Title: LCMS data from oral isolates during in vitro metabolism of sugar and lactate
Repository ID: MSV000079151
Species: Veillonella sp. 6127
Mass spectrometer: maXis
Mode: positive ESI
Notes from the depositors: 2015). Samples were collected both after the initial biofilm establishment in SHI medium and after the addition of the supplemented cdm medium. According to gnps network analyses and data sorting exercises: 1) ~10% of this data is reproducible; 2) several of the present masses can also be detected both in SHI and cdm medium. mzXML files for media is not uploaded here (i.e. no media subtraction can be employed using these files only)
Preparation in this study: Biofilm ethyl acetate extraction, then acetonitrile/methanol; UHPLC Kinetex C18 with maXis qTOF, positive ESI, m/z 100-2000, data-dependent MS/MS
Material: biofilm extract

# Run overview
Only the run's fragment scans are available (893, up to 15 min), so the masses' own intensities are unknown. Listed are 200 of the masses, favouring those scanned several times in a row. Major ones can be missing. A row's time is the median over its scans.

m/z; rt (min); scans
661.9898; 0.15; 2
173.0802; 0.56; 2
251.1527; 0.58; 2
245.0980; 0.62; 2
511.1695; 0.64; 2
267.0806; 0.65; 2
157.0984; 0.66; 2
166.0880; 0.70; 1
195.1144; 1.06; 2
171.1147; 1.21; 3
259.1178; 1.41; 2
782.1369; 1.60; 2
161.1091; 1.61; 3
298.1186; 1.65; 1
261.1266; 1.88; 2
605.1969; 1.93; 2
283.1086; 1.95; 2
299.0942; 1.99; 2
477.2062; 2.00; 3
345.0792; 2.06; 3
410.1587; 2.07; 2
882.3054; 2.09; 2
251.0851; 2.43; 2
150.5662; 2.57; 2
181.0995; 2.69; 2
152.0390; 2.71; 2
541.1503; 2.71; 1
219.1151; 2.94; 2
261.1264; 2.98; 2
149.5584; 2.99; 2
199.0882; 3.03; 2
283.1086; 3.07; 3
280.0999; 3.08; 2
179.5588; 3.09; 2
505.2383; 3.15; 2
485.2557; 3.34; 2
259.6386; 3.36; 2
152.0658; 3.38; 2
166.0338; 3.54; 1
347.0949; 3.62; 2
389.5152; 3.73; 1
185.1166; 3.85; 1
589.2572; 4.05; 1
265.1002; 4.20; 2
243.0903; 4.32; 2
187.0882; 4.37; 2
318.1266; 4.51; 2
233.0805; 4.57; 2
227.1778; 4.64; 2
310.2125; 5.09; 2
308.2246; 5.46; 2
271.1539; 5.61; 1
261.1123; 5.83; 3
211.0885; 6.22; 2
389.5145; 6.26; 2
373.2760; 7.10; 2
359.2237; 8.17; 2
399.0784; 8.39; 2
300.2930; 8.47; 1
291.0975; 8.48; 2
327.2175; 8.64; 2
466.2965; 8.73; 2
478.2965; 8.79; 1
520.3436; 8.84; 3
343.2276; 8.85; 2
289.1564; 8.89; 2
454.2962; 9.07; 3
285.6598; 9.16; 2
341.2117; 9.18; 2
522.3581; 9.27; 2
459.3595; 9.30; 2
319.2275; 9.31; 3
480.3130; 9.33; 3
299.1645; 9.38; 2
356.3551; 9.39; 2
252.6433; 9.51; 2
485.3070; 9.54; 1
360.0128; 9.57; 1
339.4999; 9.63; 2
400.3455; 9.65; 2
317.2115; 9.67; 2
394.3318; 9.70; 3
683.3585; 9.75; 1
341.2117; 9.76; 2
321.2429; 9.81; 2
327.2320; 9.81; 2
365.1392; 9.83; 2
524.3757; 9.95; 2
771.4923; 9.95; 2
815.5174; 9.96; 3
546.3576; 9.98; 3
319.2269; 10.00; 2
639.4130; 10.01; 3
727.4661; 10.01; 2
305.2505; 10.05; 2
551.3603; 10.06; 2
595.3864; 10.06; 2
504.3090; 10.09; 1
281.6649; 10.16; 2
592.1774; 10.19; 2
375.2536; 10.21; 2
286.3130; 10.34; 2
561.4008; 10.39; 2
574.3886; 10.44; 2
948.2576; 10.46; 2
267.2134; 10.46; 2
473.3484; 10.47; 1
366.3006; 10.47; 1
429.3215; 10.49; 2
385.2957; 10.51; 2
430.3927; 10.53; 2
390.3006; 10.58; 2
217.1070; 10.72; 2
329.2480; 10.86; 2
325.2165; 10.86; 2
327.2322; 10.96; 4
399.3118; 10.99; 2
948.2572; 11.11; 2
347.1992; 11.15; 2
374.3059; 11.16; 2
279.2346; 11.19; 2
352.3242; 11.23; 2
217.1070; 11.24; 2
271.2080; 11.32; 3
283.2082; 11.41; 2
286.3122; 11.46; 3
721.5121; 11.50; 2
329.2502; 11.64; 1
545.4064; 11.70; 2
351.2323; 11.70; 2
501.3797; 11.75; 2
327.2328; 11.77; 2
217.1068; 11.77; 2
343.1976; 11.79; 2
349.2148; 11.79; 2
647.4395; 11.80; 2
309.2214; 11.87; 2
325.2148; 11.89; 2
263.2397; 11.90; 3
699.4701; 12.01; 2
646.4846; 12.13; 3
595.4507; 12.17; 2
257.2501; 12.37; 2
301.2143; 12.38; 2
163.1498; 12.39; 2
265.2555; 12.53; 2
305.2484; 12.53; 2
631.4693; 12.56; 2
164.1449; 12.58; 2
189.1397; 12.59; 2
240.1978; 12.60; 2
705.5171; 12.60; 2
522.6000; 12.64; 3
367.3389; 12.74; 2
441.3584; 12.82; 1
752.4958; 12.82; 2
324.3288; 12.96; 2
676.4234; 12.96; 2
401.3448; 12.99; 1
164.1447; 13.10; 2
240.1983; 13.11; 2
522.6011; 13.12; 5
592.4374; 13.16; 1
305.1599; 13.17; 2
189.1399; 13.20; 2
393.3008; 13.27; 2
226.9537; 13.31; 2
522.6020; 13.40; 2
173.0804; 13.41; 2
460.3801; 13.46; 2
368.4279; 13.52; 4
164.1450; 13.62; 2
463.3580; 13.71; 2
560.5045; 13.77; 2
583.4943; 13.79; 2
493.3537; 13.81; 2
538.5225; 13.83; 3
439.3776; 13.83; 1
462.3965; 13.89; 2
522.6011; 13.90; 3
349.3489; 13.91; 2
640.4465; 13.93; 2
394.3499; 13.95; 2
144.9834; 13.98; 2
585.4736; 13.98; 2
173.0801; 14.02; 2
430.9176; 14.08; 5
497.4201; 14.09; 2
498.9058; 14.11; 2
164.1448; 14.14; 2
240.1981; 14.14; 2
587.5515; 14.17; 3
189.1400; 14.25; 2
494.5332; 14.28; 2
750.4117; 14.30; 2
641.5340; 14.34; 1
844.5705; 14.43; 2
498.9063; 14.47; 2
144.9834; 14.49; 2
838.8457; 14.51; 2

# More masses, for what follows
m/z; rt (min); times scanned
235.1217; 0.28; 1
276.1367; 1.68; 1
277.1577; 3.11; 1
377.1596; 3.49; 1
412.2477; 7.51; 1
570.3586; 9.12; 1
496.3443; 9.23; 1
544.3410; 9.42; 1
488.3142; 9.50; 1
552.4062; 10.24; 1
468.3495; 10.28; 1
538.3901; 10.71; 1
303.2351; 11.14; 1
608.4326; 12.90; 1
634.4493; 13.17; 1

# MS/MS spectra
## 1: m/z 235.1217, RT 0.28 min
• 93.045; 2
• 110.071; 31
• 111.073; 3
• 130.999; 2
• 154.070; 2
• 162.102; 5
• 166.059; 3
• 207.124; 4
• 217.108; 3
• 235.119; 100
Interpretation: [M+H]+ of C11H14N4O2, probably Cyclo(his-pro), O=C1C(Cc2cnc[nH]2)N=C(O)C2CCCN12. Estimated probability 0.85. Likely class: Carboxylic acids and derivatives.
Annotated peaks:
  217.108: C11H13N4O+ (H2O lost)
  207.124: C10H15N4O+ (CO lost)
  166.059: C7H8N3O2+ (C4H7N lost)
  162.102: C9H12N3+ (C2H3NO2 lost)
  110.071: C5H8N3+ histidine immonium
  93.045: C5H5N2+
Candidates for C11H14N4O2 [M+H]+, with the chance of each:
  Cyclo(his-pro), O=C1C(Cc2cnc[nH]2)N=C(O)C2CCCN12 (85%)
  other (15%)

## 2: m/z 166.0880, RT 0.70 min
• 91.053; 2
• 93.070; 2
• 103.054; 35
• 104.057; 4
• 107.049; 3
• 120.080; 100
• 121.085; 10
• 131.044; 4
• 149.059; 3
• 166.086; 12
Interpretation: Putatively Phenylalanine (C9H11NO2, [M+H]+): NC(Cc1ccccc1)C(=O)O.
Annotated peaks:
  166.086: C9H12NO2+ (precursor)
  149.059: C9H9O2+ (NH3 lost)
  120.080: C8H10N+ (CH2O2 lost)
  107.049: C7H7O+ (C2H5NO lost)
  103.054: C8H7+ (CH5NO2 lost)
  93.070: C7H9+ (C2H3NO2 lost)
  91.053: C7H7+ (C2H5NO2 lost)

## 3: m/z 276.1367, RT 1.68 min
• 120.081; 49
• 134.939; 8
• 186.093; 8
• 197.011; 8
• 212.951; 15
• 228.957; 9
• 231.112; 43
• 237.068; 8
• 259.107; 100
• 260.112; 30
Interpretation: Tentatively Cyclo(S-Phe-S-Gln), NC(=O)CCC1NC(=O)C(Cc2ccccc2)NC1=O or a related isomer (C14H17N3O3, [M+H]+). Estimated probability 0.56. Likely class: Carboxylic acids and derivatives. A better scan would help confirm this.
Annotated peaks:
  259.107: C14H15N2O3+ (NH3 lost)
  231.112: C13H15N2O2+ (CH3NO lost)
  186.093: C12H12NO+ (C2H6N2O2 lost)
  120.081: C8H10N+

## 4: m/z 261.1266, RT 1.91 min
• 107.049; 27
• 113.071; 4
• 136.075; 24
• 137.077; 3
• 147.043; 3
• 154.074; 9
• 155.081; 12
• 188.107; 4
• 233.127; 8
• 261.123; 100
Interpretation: Likely cyclo(tyrosyl-prolyl), O=C1NC(Cc2ccc(O)cc2)C(=O)N2CCCC12 or a close isomer (C14H16N2O3, [M+H]+). Estimated probability 0.85. Likely class: Carboxylic acids and derivatives.
Annotated peaks:
  233.127: C13H17N2O2+ (CO lost)
  188.107: C12H14NO+ (C2H3NO2 lost)
  155.081: C7H11N2O2+
  147.043: C9H7O2+
  136.075: C8H10NO+
  113.071: C5H9N2O+
  107.049: C7H7O+

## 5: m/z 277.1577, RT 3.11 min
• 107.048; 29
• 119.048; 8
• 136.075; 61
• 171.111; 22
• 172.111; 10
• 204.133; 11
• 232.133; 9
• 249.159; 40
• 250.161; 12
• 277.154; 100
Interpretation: Likely Cyclo(Tyr-Leu), CC(C)CC1NC(=O)C(Cc2ccc(O)cc2)NC1=O or a close isomer (C15H20N2O3, [M+H]+). Estimated probability 0.75. Likely class: Carboxylic acids and derivatives.
Annotated peaks:
  277.154: C15H21N2O3+ (precursor)
  249.159: C14H21N2O2+ (CO lost)
  232.133: C14H18NO2+ (CH3NO lost)
  172.111: C12H14N+
  171.111: C8H15N2O2+
  136.075: C8H10NO+
  119.048: C8H7O+
  107.048: C7H7O+
Candidates for C15H20N2O3 [M+H]+, with the chance of each:
  Cyclo(Tyr-Leu), CC(C)CC1NC(=O)C(Cc2ccc(O)cc2)NC1=O (43%)
  CCC(C)C1NC(=O)C(Cc2ccc(O)cc2)NC1=O (6%)
  other (51%)

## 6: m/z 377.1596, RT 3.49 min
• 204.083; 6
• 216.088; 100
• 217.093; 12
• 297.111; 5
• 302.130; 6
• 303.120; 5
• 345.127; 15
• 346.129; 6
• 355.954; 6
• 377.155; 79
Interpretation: Tentatively COC(=O)NC(CCc1c(C)nc2n(C)c3nc[nH]c3c(=O)n12)C(=O)OC (C16H20N6O5, [M+H]+). A better scan would help confirm this. Estimated probability 0.61.
Annotated peaks:
  377.155: C16H21N6O5+ (precursor)
  345.127: C15H17N6O4+ (CH4O lost)
  303.120: C13H15N6O3+ (C3H6O2 lost)
  297.111: C14H13N6O2+
Candidates for C16H20N6O5 [M+H]+, with the chance of each:
  COC(=O)NC(CCc1c(C)nc2n(C)c3nc[nH]c3c(=O)n12)C(=O)OC (61%)
  other (39%)

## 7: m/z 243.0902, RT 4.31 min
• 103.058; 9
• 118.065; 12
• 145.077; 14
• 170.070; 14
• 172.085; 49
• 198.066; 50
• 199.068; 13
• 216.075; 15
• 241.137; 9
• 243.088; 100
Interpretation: Tentatively lumichrome, Cc1cc2nc3[nH]c(=O)[nH]c(=O)c3nc2cc1C (C12H10N4O2, [M+H]+). Estimated probability 0.58. Likely class: Pteridines and derivatives.
Annotated peaks:
  243.088: C12H11N4O2+ (precursor)
  216.075: C11H10N3O2+ (HCN lost)
  198.066: C11H8N3O+ (CH3NO lost)
  172.085: C10H10N3+ (C2HNO2 lost)
  170.070: C10H8N3+ (C2H3NO2 lost)
  145.077: C9H9N2+ (C3H2N2O2 lost)
  118.065: C8H8N+
Candidates for C12H10N4O2 [M+H]+, with the chance of each:
  lumichrome, Cc1cc2nc3[nH]c(=O)[nH]c(=O)c3nc2cc1C (58%)
  other (42%)

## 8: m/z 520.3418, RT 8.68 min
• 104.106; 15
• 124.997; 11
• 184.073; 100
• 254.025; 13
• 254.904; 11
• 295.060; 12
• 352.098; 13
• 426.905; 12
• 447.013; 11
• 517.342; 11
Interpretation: Level 3: LPC 18:2 | C26H50NO7P | [M+H]+.
Annotated peaks:
  184.073: C5H15NO4P+
  104.106: C5H14NO+

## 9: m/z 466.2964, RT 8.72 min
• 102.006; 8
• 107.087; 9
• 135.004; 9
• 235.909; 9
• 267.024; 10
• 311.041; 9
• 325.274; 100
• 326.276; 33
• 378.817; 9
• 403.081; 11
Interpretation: Level 3: LPE 17:1 | C22H44NO7P | [M+H]+. Double-bond position and branching are not determined.
Annotated peaks:
  325.274: C20H37O3+

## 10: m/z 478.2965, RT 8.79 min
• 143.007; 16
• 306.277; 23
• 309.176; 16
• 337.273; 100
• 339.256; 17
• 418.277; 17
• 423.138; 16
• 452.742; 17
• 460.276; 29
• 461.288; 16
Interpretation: lysophosphatidylethanolamine; LPE 18:2; C23H44NO7P; [M+H]+.
Annotated peaks:
  460.276: C23H43NO6P+ (H2O lost)
  337.273: C21H37O3+
  306.277: C20H36NO+

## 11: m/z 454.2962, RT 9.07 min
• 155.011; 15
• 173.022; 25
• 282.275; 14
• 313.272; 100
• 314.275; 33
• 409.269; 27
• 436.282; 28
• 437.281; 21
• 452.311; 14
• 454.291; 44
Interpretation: Fragments are those of a lysophosphatidylethanolamine. Mass fits LPE 16:0, C21H44NO7P, as [M+H]+.
Annotated peaks:
  454.291: C21H45NO7P+ (precursor)
  436.282: C21H43NO6P+ (H2O lost)
  409.269: C20H42O6P+ (CH3NO lost)
  313.272: C19H37O3+
  282.275: C18H36NO+

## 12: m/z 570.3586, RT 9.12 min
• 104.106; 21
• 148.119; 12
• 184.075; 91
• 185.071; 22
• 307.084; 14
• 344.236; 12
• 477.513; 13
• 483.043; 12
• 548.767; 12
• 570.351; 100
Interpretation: [M+H]+ of LPC 22:5, C30H52NO7P (rule-based lipid annotation).
Annotated peaks:
  570.351: C30H53NO7P+ (precursor)
  344.236: C18H35NO3P+
  104.106: C5H14NO+

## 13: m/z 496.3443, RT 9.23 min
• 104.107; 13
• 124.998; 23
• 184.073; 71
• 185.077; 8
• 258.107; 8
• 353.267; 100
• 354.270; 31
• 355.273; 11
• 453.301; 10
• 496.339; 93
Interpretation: Fragments are those of a lysophosphatidylcholine. Mass fits LPC 16:0, C24H50NO7P, as [M+H]+.
Annotated peaks:
  496.339: C24H51NO7P+ (precursor)
  453.301: C22H46O7P+ (C2H5N lost)
  353.267: C21H37O4+
  258.107: C8H21NO6P+
  184.073: C5H15NO4P+
  124.998: C2H6O4P+
  104.107: C5H14NO+

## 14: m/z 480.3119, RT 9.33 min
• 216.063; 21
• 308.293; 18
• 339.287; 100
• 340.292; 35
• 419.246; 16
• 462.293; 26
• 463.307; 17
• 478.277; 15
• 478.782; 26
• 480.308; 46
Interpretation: [M+H]+ of LPE 18:1, C23H46NO7P (rule-based lipid annotation).
Annotated peaks:
  480.308: C23H47NO7P+ (precursor)
  462.293: C23H45NO6P+ (H2O lost)
  339.287: C21H39O3+
  308.293: C20H38NO+

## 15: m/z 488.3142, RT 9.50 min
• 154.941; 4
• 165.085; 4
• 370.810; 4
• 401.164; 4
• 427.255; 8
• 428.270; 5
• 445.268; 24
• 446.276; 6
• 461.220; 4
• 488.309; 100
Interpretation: Tentatively the lipid LPE O-18:1 (C23H48NO6P, [M+Na]+).

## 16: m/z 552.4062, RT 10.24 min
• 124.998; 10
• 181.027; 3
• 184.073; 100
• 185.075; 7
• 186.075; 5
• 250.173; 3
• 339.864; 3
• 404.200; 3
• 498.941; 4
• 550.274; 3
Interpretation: Tentatively the lipid LPC 20:0 or its isomer PC O-20:0 (C28H58NO7P, [M+H]+). Estimated probability 0.58.
Annotated peaks:
  184.073: C5H15NO4P+
  124.998: C2H6O4P+

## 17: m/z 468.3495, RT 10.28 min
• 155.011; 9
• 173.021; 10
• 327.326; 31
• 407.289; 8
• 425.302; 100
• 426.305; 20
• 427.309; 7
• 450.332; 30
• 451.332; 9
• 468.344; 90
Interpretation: Tentatively the lipid LPE O-18:0 (C23H50NO6P, [M+H]+). A better scan would help confirm this. Estimated probability 0.68.
Annotated peaks:
  468.344: C23H51NO6P+ (precursor)
  450.332: C23H49NO5P+ (H2O lost)
  425.302: C21H46O6P+ (C2H5N lost)
  407.289: C21H44O5P+ (C2H7NO lost)
  327.326: C21H43O2+

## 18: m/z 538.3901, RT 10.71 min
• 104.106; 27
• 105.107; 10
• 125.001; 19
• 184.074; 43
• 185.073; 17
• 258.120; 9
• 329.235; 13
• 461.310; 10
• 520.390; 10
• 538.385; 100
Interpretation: [M+H]+ of LPC 19:0, C27H56NO7P (rule-based lipid annotation).
Annotated peaks:
  538.385: C27H57NO7P+ (precursor)
  125.001: C2H6O4P+
  104.106: C5H14NO+

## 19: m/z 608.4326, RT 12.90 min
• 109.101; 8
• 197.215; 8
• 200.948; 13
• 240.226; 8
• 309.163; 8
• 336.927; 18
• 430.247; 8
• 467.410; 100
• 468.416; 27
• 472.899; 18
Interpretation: Fragments are those of a phosphatidylethanolamine. Mass fits PE 26:0, C31H62NO8P, as [M+H]+.
Annotated peaks:
  467.410: C29H55O4+
  109.101: C8H13+

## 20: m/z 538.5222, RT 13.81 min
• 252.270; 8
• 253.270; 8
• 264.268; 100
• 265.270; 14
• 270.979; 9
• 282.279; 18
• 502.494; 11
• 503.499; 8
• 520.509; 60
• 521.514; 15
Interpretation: Lipid: Cer 18:1;O2/16:0 (C34H67NO3, [M+H]+).
Annotated peaks:
  520.509: C34H66NO2+ (H2O lost)
  502.494: C34H64NO+ (2 H2O lost)
  282.279: C18H36NO+
  264.268: C18H34N+
  252.270: C17H34N+

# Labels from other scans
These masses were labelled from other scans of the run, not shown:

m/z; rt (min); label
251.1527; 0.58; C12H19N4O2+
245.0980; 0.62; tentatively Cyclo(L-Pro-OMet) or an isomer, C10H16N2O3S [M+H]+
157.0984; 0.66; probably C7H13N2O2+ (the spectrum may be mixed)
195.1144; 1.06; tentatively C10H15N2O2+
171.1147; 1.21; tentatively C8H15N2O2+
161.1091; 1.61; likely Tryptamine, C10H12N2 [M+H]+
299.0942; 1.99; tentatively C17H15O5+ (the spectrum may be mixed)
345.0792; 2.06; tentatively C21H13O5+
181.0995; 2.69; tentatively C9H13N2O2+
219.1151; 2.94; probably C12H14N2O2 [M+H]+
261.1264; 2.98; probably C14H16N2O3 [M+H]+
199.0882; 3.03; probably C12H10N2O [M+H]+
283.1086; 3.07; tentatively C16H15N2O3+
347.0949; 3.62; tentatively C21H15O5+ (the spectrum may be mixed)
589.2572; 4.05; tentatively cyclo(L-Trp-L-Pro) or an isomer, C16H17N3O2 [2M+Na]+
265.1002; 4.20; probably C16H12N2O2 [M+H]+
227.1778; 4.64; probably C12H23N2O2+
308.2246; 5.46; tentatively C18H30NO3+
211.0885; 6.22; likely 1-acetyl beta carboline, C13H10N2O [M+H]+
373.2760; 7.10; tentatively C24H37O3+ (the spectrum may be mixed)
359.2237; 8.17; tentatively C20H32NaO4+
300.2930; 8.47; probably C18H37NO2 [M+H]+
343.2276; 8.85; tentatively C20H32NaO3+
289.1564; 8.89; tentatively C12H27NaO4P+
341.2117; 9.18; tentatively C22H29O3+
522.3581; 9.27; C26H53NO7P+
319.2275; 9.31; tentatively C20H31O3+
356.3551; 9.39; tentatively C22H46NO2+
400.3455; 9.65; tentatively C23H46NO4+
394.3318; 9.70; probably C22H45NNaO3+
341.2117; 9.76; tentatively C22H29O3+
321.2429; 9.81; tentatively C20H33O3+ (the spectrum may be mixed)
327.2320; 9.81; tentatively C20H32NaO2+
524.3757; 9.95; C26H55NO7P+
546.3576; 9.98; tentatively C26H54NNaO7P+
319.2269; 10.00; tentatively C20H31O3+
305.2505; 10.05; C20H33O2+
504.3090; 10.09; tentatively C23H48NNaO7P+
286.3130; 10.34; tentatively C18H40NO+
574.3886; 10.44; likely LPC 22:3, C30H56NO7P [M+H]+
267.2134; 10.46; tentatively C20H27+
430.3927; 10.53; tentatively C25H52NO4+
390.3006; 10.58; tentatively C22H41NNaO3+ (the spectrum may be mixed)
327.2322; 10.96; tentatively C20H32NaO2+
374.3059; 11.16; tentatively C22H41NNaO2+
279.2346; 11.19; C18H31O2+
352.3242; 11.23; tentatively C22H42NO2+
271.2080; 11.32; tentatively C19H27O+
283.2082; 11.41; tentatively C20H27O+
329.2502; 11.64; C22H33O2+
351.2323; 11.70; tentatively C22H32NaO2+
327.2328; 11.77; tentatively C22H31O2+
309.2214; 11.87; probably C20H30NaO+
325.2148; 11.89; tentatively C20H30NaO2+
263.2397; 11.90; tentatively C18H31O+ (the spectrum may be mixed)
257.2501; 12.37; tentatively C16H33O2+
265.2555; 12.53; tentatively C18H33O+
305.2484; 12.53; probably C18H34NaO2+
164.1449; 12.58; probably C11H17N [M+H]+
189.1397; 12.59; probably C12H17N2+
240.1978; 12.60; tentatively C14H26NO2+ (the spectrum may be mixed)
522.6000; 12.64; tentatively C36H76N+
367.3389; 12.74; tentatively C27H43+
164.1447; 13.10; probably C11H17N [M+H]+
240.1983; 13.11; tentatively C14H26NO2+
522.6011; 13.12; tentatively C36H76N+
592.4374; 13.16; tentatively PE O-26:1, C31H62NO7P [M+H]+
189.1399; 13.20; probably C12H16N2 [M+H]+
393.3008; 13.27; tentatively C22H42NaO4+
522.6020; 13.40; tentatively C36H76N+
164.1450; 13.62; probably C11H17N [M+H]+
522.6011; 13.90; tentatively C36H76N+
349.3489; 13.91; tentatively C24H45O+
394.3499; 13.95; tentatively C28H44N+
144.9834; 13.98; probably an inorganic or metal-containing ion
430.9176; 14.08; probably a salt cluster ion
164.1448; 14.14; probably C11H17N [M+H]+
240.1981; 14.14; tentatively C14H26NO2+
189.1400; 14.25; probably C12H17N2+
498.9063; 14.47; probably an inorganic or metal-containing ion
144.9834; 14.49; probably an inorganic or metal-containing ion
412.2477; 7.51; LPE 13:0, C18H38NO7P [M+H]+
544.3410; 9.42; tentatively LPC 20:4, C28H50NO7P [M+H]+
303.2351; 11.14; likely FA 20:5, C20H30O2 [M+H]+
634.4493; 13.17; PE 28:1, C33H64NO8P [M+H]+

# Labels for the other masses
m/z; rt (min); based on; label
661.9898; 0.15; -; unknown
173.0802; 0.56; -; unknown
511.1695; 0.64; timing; probably [2M+Na]+ of the molecule that gives 245.0980 (tentatively Cyclo(L-Pro-OMet) or an isomer)
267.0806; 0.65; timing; probably [M+Na]+ of the molecule that gives 245.0980 (tentatively Cyclo(L-Pro-OMet) or an isomer)
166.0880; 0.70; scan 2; putatively Phenylalanine, C9H11NO2 [M+H]+
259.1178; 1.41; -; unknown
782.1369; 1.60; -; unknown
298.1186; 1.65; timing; probably [M+Na]+ of the molecule that gives 276.1367 (tentatively Cyclo(S-Phe-S-Gln) or an isomer)
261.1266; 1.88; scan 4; likely cyclo(tyrosyl-prolyl) or an isomer, C14H16N2O3 [M+H]+
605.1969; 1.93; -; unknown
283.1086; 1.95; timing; probably [M+Na]+ of the molecule that gives 261.1266 (likely cyclo(tyrosyl-prolyl) or an isomer)
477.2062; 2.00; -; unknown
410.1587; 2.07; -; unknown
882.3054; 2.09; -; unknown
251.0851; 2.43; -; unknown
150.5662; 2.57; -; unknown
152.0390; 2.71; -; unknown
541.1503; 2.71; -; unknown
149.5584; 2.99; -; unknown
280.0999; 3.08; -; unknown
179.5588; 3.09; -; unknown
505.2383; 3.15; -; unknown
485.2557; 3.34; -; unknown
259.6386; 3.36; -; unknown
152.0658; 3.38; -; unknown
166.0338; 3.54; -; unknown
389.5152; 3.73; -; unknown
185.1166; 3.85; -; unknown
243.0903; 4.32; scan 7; tentatively lumichrome, C12H10N4O2 [M+H]+
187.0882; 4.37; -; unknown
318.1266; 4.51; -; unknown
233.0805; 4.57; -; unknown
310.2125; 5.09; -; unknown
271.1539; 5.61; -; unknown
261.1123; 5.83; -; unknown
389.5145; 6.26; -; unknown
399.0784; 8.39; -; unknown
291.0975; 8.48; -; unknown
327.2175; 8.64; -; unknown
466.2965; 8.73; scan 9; LPE 17:1, C22H44NO7P [M+H]+
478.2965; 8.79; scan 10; LPE 18:2, C23H44NO7P [M+H]+
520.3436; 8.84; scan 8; LPC 18:2, C26H50NO7P [M+H]+
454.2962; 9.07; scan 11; LPE 16:0, C21H44NO7P [M+H]+
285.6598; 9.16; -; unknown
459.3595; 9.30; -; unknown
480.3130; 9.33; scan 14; LPE 18:1, C23H46NO7P [M+H]+
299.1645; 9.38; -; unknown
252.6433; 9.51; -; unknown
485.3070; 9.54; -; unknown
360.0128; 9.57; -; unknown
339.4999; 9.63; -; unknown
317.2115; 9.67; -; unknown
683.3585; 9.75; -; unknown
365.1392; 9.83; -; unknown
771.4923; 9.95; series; likely an ethoxylated polymer, in a series 44.026 Da apart in neutral mass
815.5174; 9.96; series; likely an ethoxylated polymer, in a series 44.026 Da apart in neutral mass
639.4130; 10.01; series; likely an ethoxylated polymer, in a series 44.026 Da apart in neutral mass
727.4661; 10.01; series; likely an ethoxylated polymer, in a series 44.026 Da apart in neutral mass
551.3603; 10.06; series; likely an ethoxylated polymer, in a series 44.026 Da apart in neutral mass
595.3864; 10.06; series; likely an ethoxylated polymer, in a series 44.026 Da apart in neutral mass
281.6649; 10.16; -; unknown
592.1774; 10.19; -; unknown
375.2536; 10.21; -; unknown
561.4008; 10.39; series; likely an ethoxylated polymer, in a series 44.026 Da apart in neutral mass
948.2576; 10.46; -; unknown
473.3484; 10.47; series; likely an ethoxylated polymer, in a series 44.026 Da apart in neutral mass
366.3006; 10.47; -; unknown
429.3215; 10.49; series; likely an ethoxylated polymer, in a series 44.026 Da apart in neutral mass
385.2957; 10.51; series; likely an ethoxylated polymer, in a series 44.026 Da apart in neutral mass
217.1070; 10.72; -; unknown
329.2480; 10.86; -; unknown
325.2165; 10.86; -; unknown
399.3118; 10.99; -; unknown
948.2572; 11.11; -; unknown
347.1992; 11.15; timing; probably [M+2Na-H]+ of the molecule that gives 303.2351 (likely FA 20:5)
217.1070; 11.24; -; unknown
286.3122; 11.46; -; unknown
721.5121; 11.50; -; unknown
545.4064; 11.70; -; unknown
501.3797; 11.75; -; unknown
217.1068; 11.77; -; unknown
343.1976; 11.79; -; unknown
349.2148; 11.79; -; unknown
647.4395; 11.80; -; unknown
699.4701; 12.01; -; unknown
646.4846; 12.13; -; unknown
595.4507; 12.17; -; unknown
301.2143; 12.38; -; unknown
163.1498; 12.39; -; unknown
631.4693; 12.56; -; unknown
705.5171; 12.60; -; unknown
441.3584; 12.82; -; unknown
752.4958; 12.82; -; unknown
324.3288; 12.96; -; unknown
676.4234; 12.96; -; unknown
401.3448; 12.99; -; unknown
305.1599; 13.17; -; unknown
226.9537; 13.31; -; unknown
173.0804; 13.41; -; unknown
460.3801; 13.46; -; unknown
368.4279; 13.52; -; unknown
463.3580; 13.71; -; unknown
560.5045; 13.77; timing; probably [M+Na]+ of the molecule that gives 538.5225 (Cer 18:1;O2/16:0)
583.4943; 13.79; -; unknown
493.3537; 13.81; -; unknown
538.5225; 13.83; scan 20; Cer 18:1;O2/16:0, C34H67NO3 [M+H]+
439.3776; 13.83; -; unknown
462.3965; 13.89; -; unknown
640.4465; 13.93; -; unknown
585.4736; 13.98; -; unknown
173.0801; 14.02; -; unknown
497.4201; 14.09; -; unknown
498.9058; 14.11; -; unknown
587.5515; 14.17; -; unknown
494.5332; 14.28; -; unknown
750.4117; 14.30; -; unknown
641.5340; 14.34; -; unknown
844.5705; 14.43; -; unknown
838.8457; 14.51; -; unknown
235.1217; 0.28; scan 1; likely Cyclo(his-pro), C11H14N4O2 [M+H]+
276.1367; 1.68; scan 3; tentatively Cyclo(S-Phe-S-Gln) or an isomer, C14H17N3O3 [M+H]+
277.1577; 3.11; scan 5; likely Cyclo(Tyr-Leu) or an isomer, C15H20N2O3 [M+H]+
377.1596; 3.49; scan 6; tentatively COC(=O)NC(CCc1c(C)nc2n(C)c3nc[nH]c3c(=O)n12)C(=O)OC, C16H20N6O5 [M+H]+
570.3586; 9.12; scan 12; LPC 22:5, C30H52NO7P [M+H]+
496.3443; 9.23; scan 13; LPC 16:0, C24H50NO7P [M+H]+
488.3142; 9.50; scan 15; tentatively LPE O-18:1, C23H48NO6P [M+Na]+
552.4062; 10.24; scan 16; tentatively LPC 20:0 or its isomer PC O-20:0, C28H58NO7P [M+H]+
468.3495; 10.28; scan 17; tentatively LPE O-18:0, C23H50NO6P [M+H]+
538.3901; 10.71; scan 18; LPC 19:0, C27H56NO7P [M+H]+
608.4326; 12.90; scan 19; PE 26:0, C31H62NO8P [M+H]+

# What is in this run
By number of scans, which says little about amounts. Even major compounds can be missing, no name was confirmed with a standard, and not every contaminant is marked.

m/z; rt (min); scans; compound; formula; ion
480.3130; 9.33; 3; LPE 18:1; C23H46NO7P; [M+H]+
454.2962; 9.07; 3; LPE 16:0; C21H44NO7P; [M+H]+
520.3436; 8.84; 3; LPC 18:2; C26H50NO7P; [M+H]+
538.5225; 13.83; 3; Cer 18:1;O2/16:0; C34H67NO3; [M+H]+
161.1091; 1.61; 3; likely Tryptamine; C10H12N2; [M+H]+
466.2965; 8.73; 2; LPE 17:1; C22H44NO7P; [M+H]+
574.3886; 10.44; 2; likely LPC 22:3; C30H56NO7P; [M+H]+
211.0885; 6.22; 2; likely 1-acetyl beta carboline; C13H10N2O; [M+H]+
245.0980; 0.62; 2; tentatively Cyclo(L-Pro-OMet) or an isomer; C10H16N2O3S; [M+H]+
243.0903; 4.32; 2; tentatively lumichrome; C12H10N4O2; [M+H]+
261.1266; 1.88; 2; likely cyclo(tyrosyl-prolyl) or an isomer; C14H16N2O3; [M+H]+
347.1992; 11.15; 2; likely FA 20:5; C20H30O2; probably [M+2Na-H]+
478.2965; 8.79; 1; LPE 18:2; C23H44NO7P; [M+H]+
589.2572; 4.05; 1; tentatively cyclo(L-Trp-L-Pro) or an isomer; C16H17N3O2; [2M+Na]+
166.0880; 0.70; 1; putatively Phenylalanine; C9H11NO2; [M+H]+
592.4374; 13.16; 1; tentatively PE O-26:1; C31H62NO7P; [M+H]+
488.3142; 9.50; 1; tentatively LPE O-18:1; C23H48NO6P; [M+Na]+
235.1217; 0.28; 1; likely Cyclo(his-pro); C11H14N4O2; [M+H]+
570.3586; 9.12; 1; LPC 22:5; C30H52NO7P; [M+H]+
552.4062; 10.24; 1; tentatively LPC 20:0 or its isomer PC O-20:0; C28H58NO7P; [M+H]+
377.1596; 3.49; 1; tentatively COC(=O)NC(CCc1c(C)nc2n(C)c3nc[nH]c3c(=O)n12)C(=O)OC; C16H20N6O5; [M+H]+
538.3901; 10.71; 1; LPC 19:0; C27H56NO7P; [M+H]+
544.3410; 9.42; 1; tentatively LPC 20:4; C28H50NO7P; [M+H]+
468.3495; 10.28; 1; tentatively LPE O-18:0; C23H50NO6P; [M+H]+
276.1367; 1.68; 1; tentatively Cyclo(S-Phe-S-Gln) or an isomer; C14H17N3O3; [M+H]+
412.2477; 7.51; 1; LPE 13:0; C18H38NO7P; [M+H]+
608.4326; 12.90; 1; PE 26:0; C31H62NO8P; [M+H]+
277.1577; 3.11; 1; likely Cyclo(Tyr-Leu) or an isomer; C15H20N2O3; [M+H]+
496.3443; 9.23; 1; LPC 16:0; C24H50NO7P; [M+H]+
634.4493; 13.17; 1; PE 28:1; C33H64NO8P; [M+H]+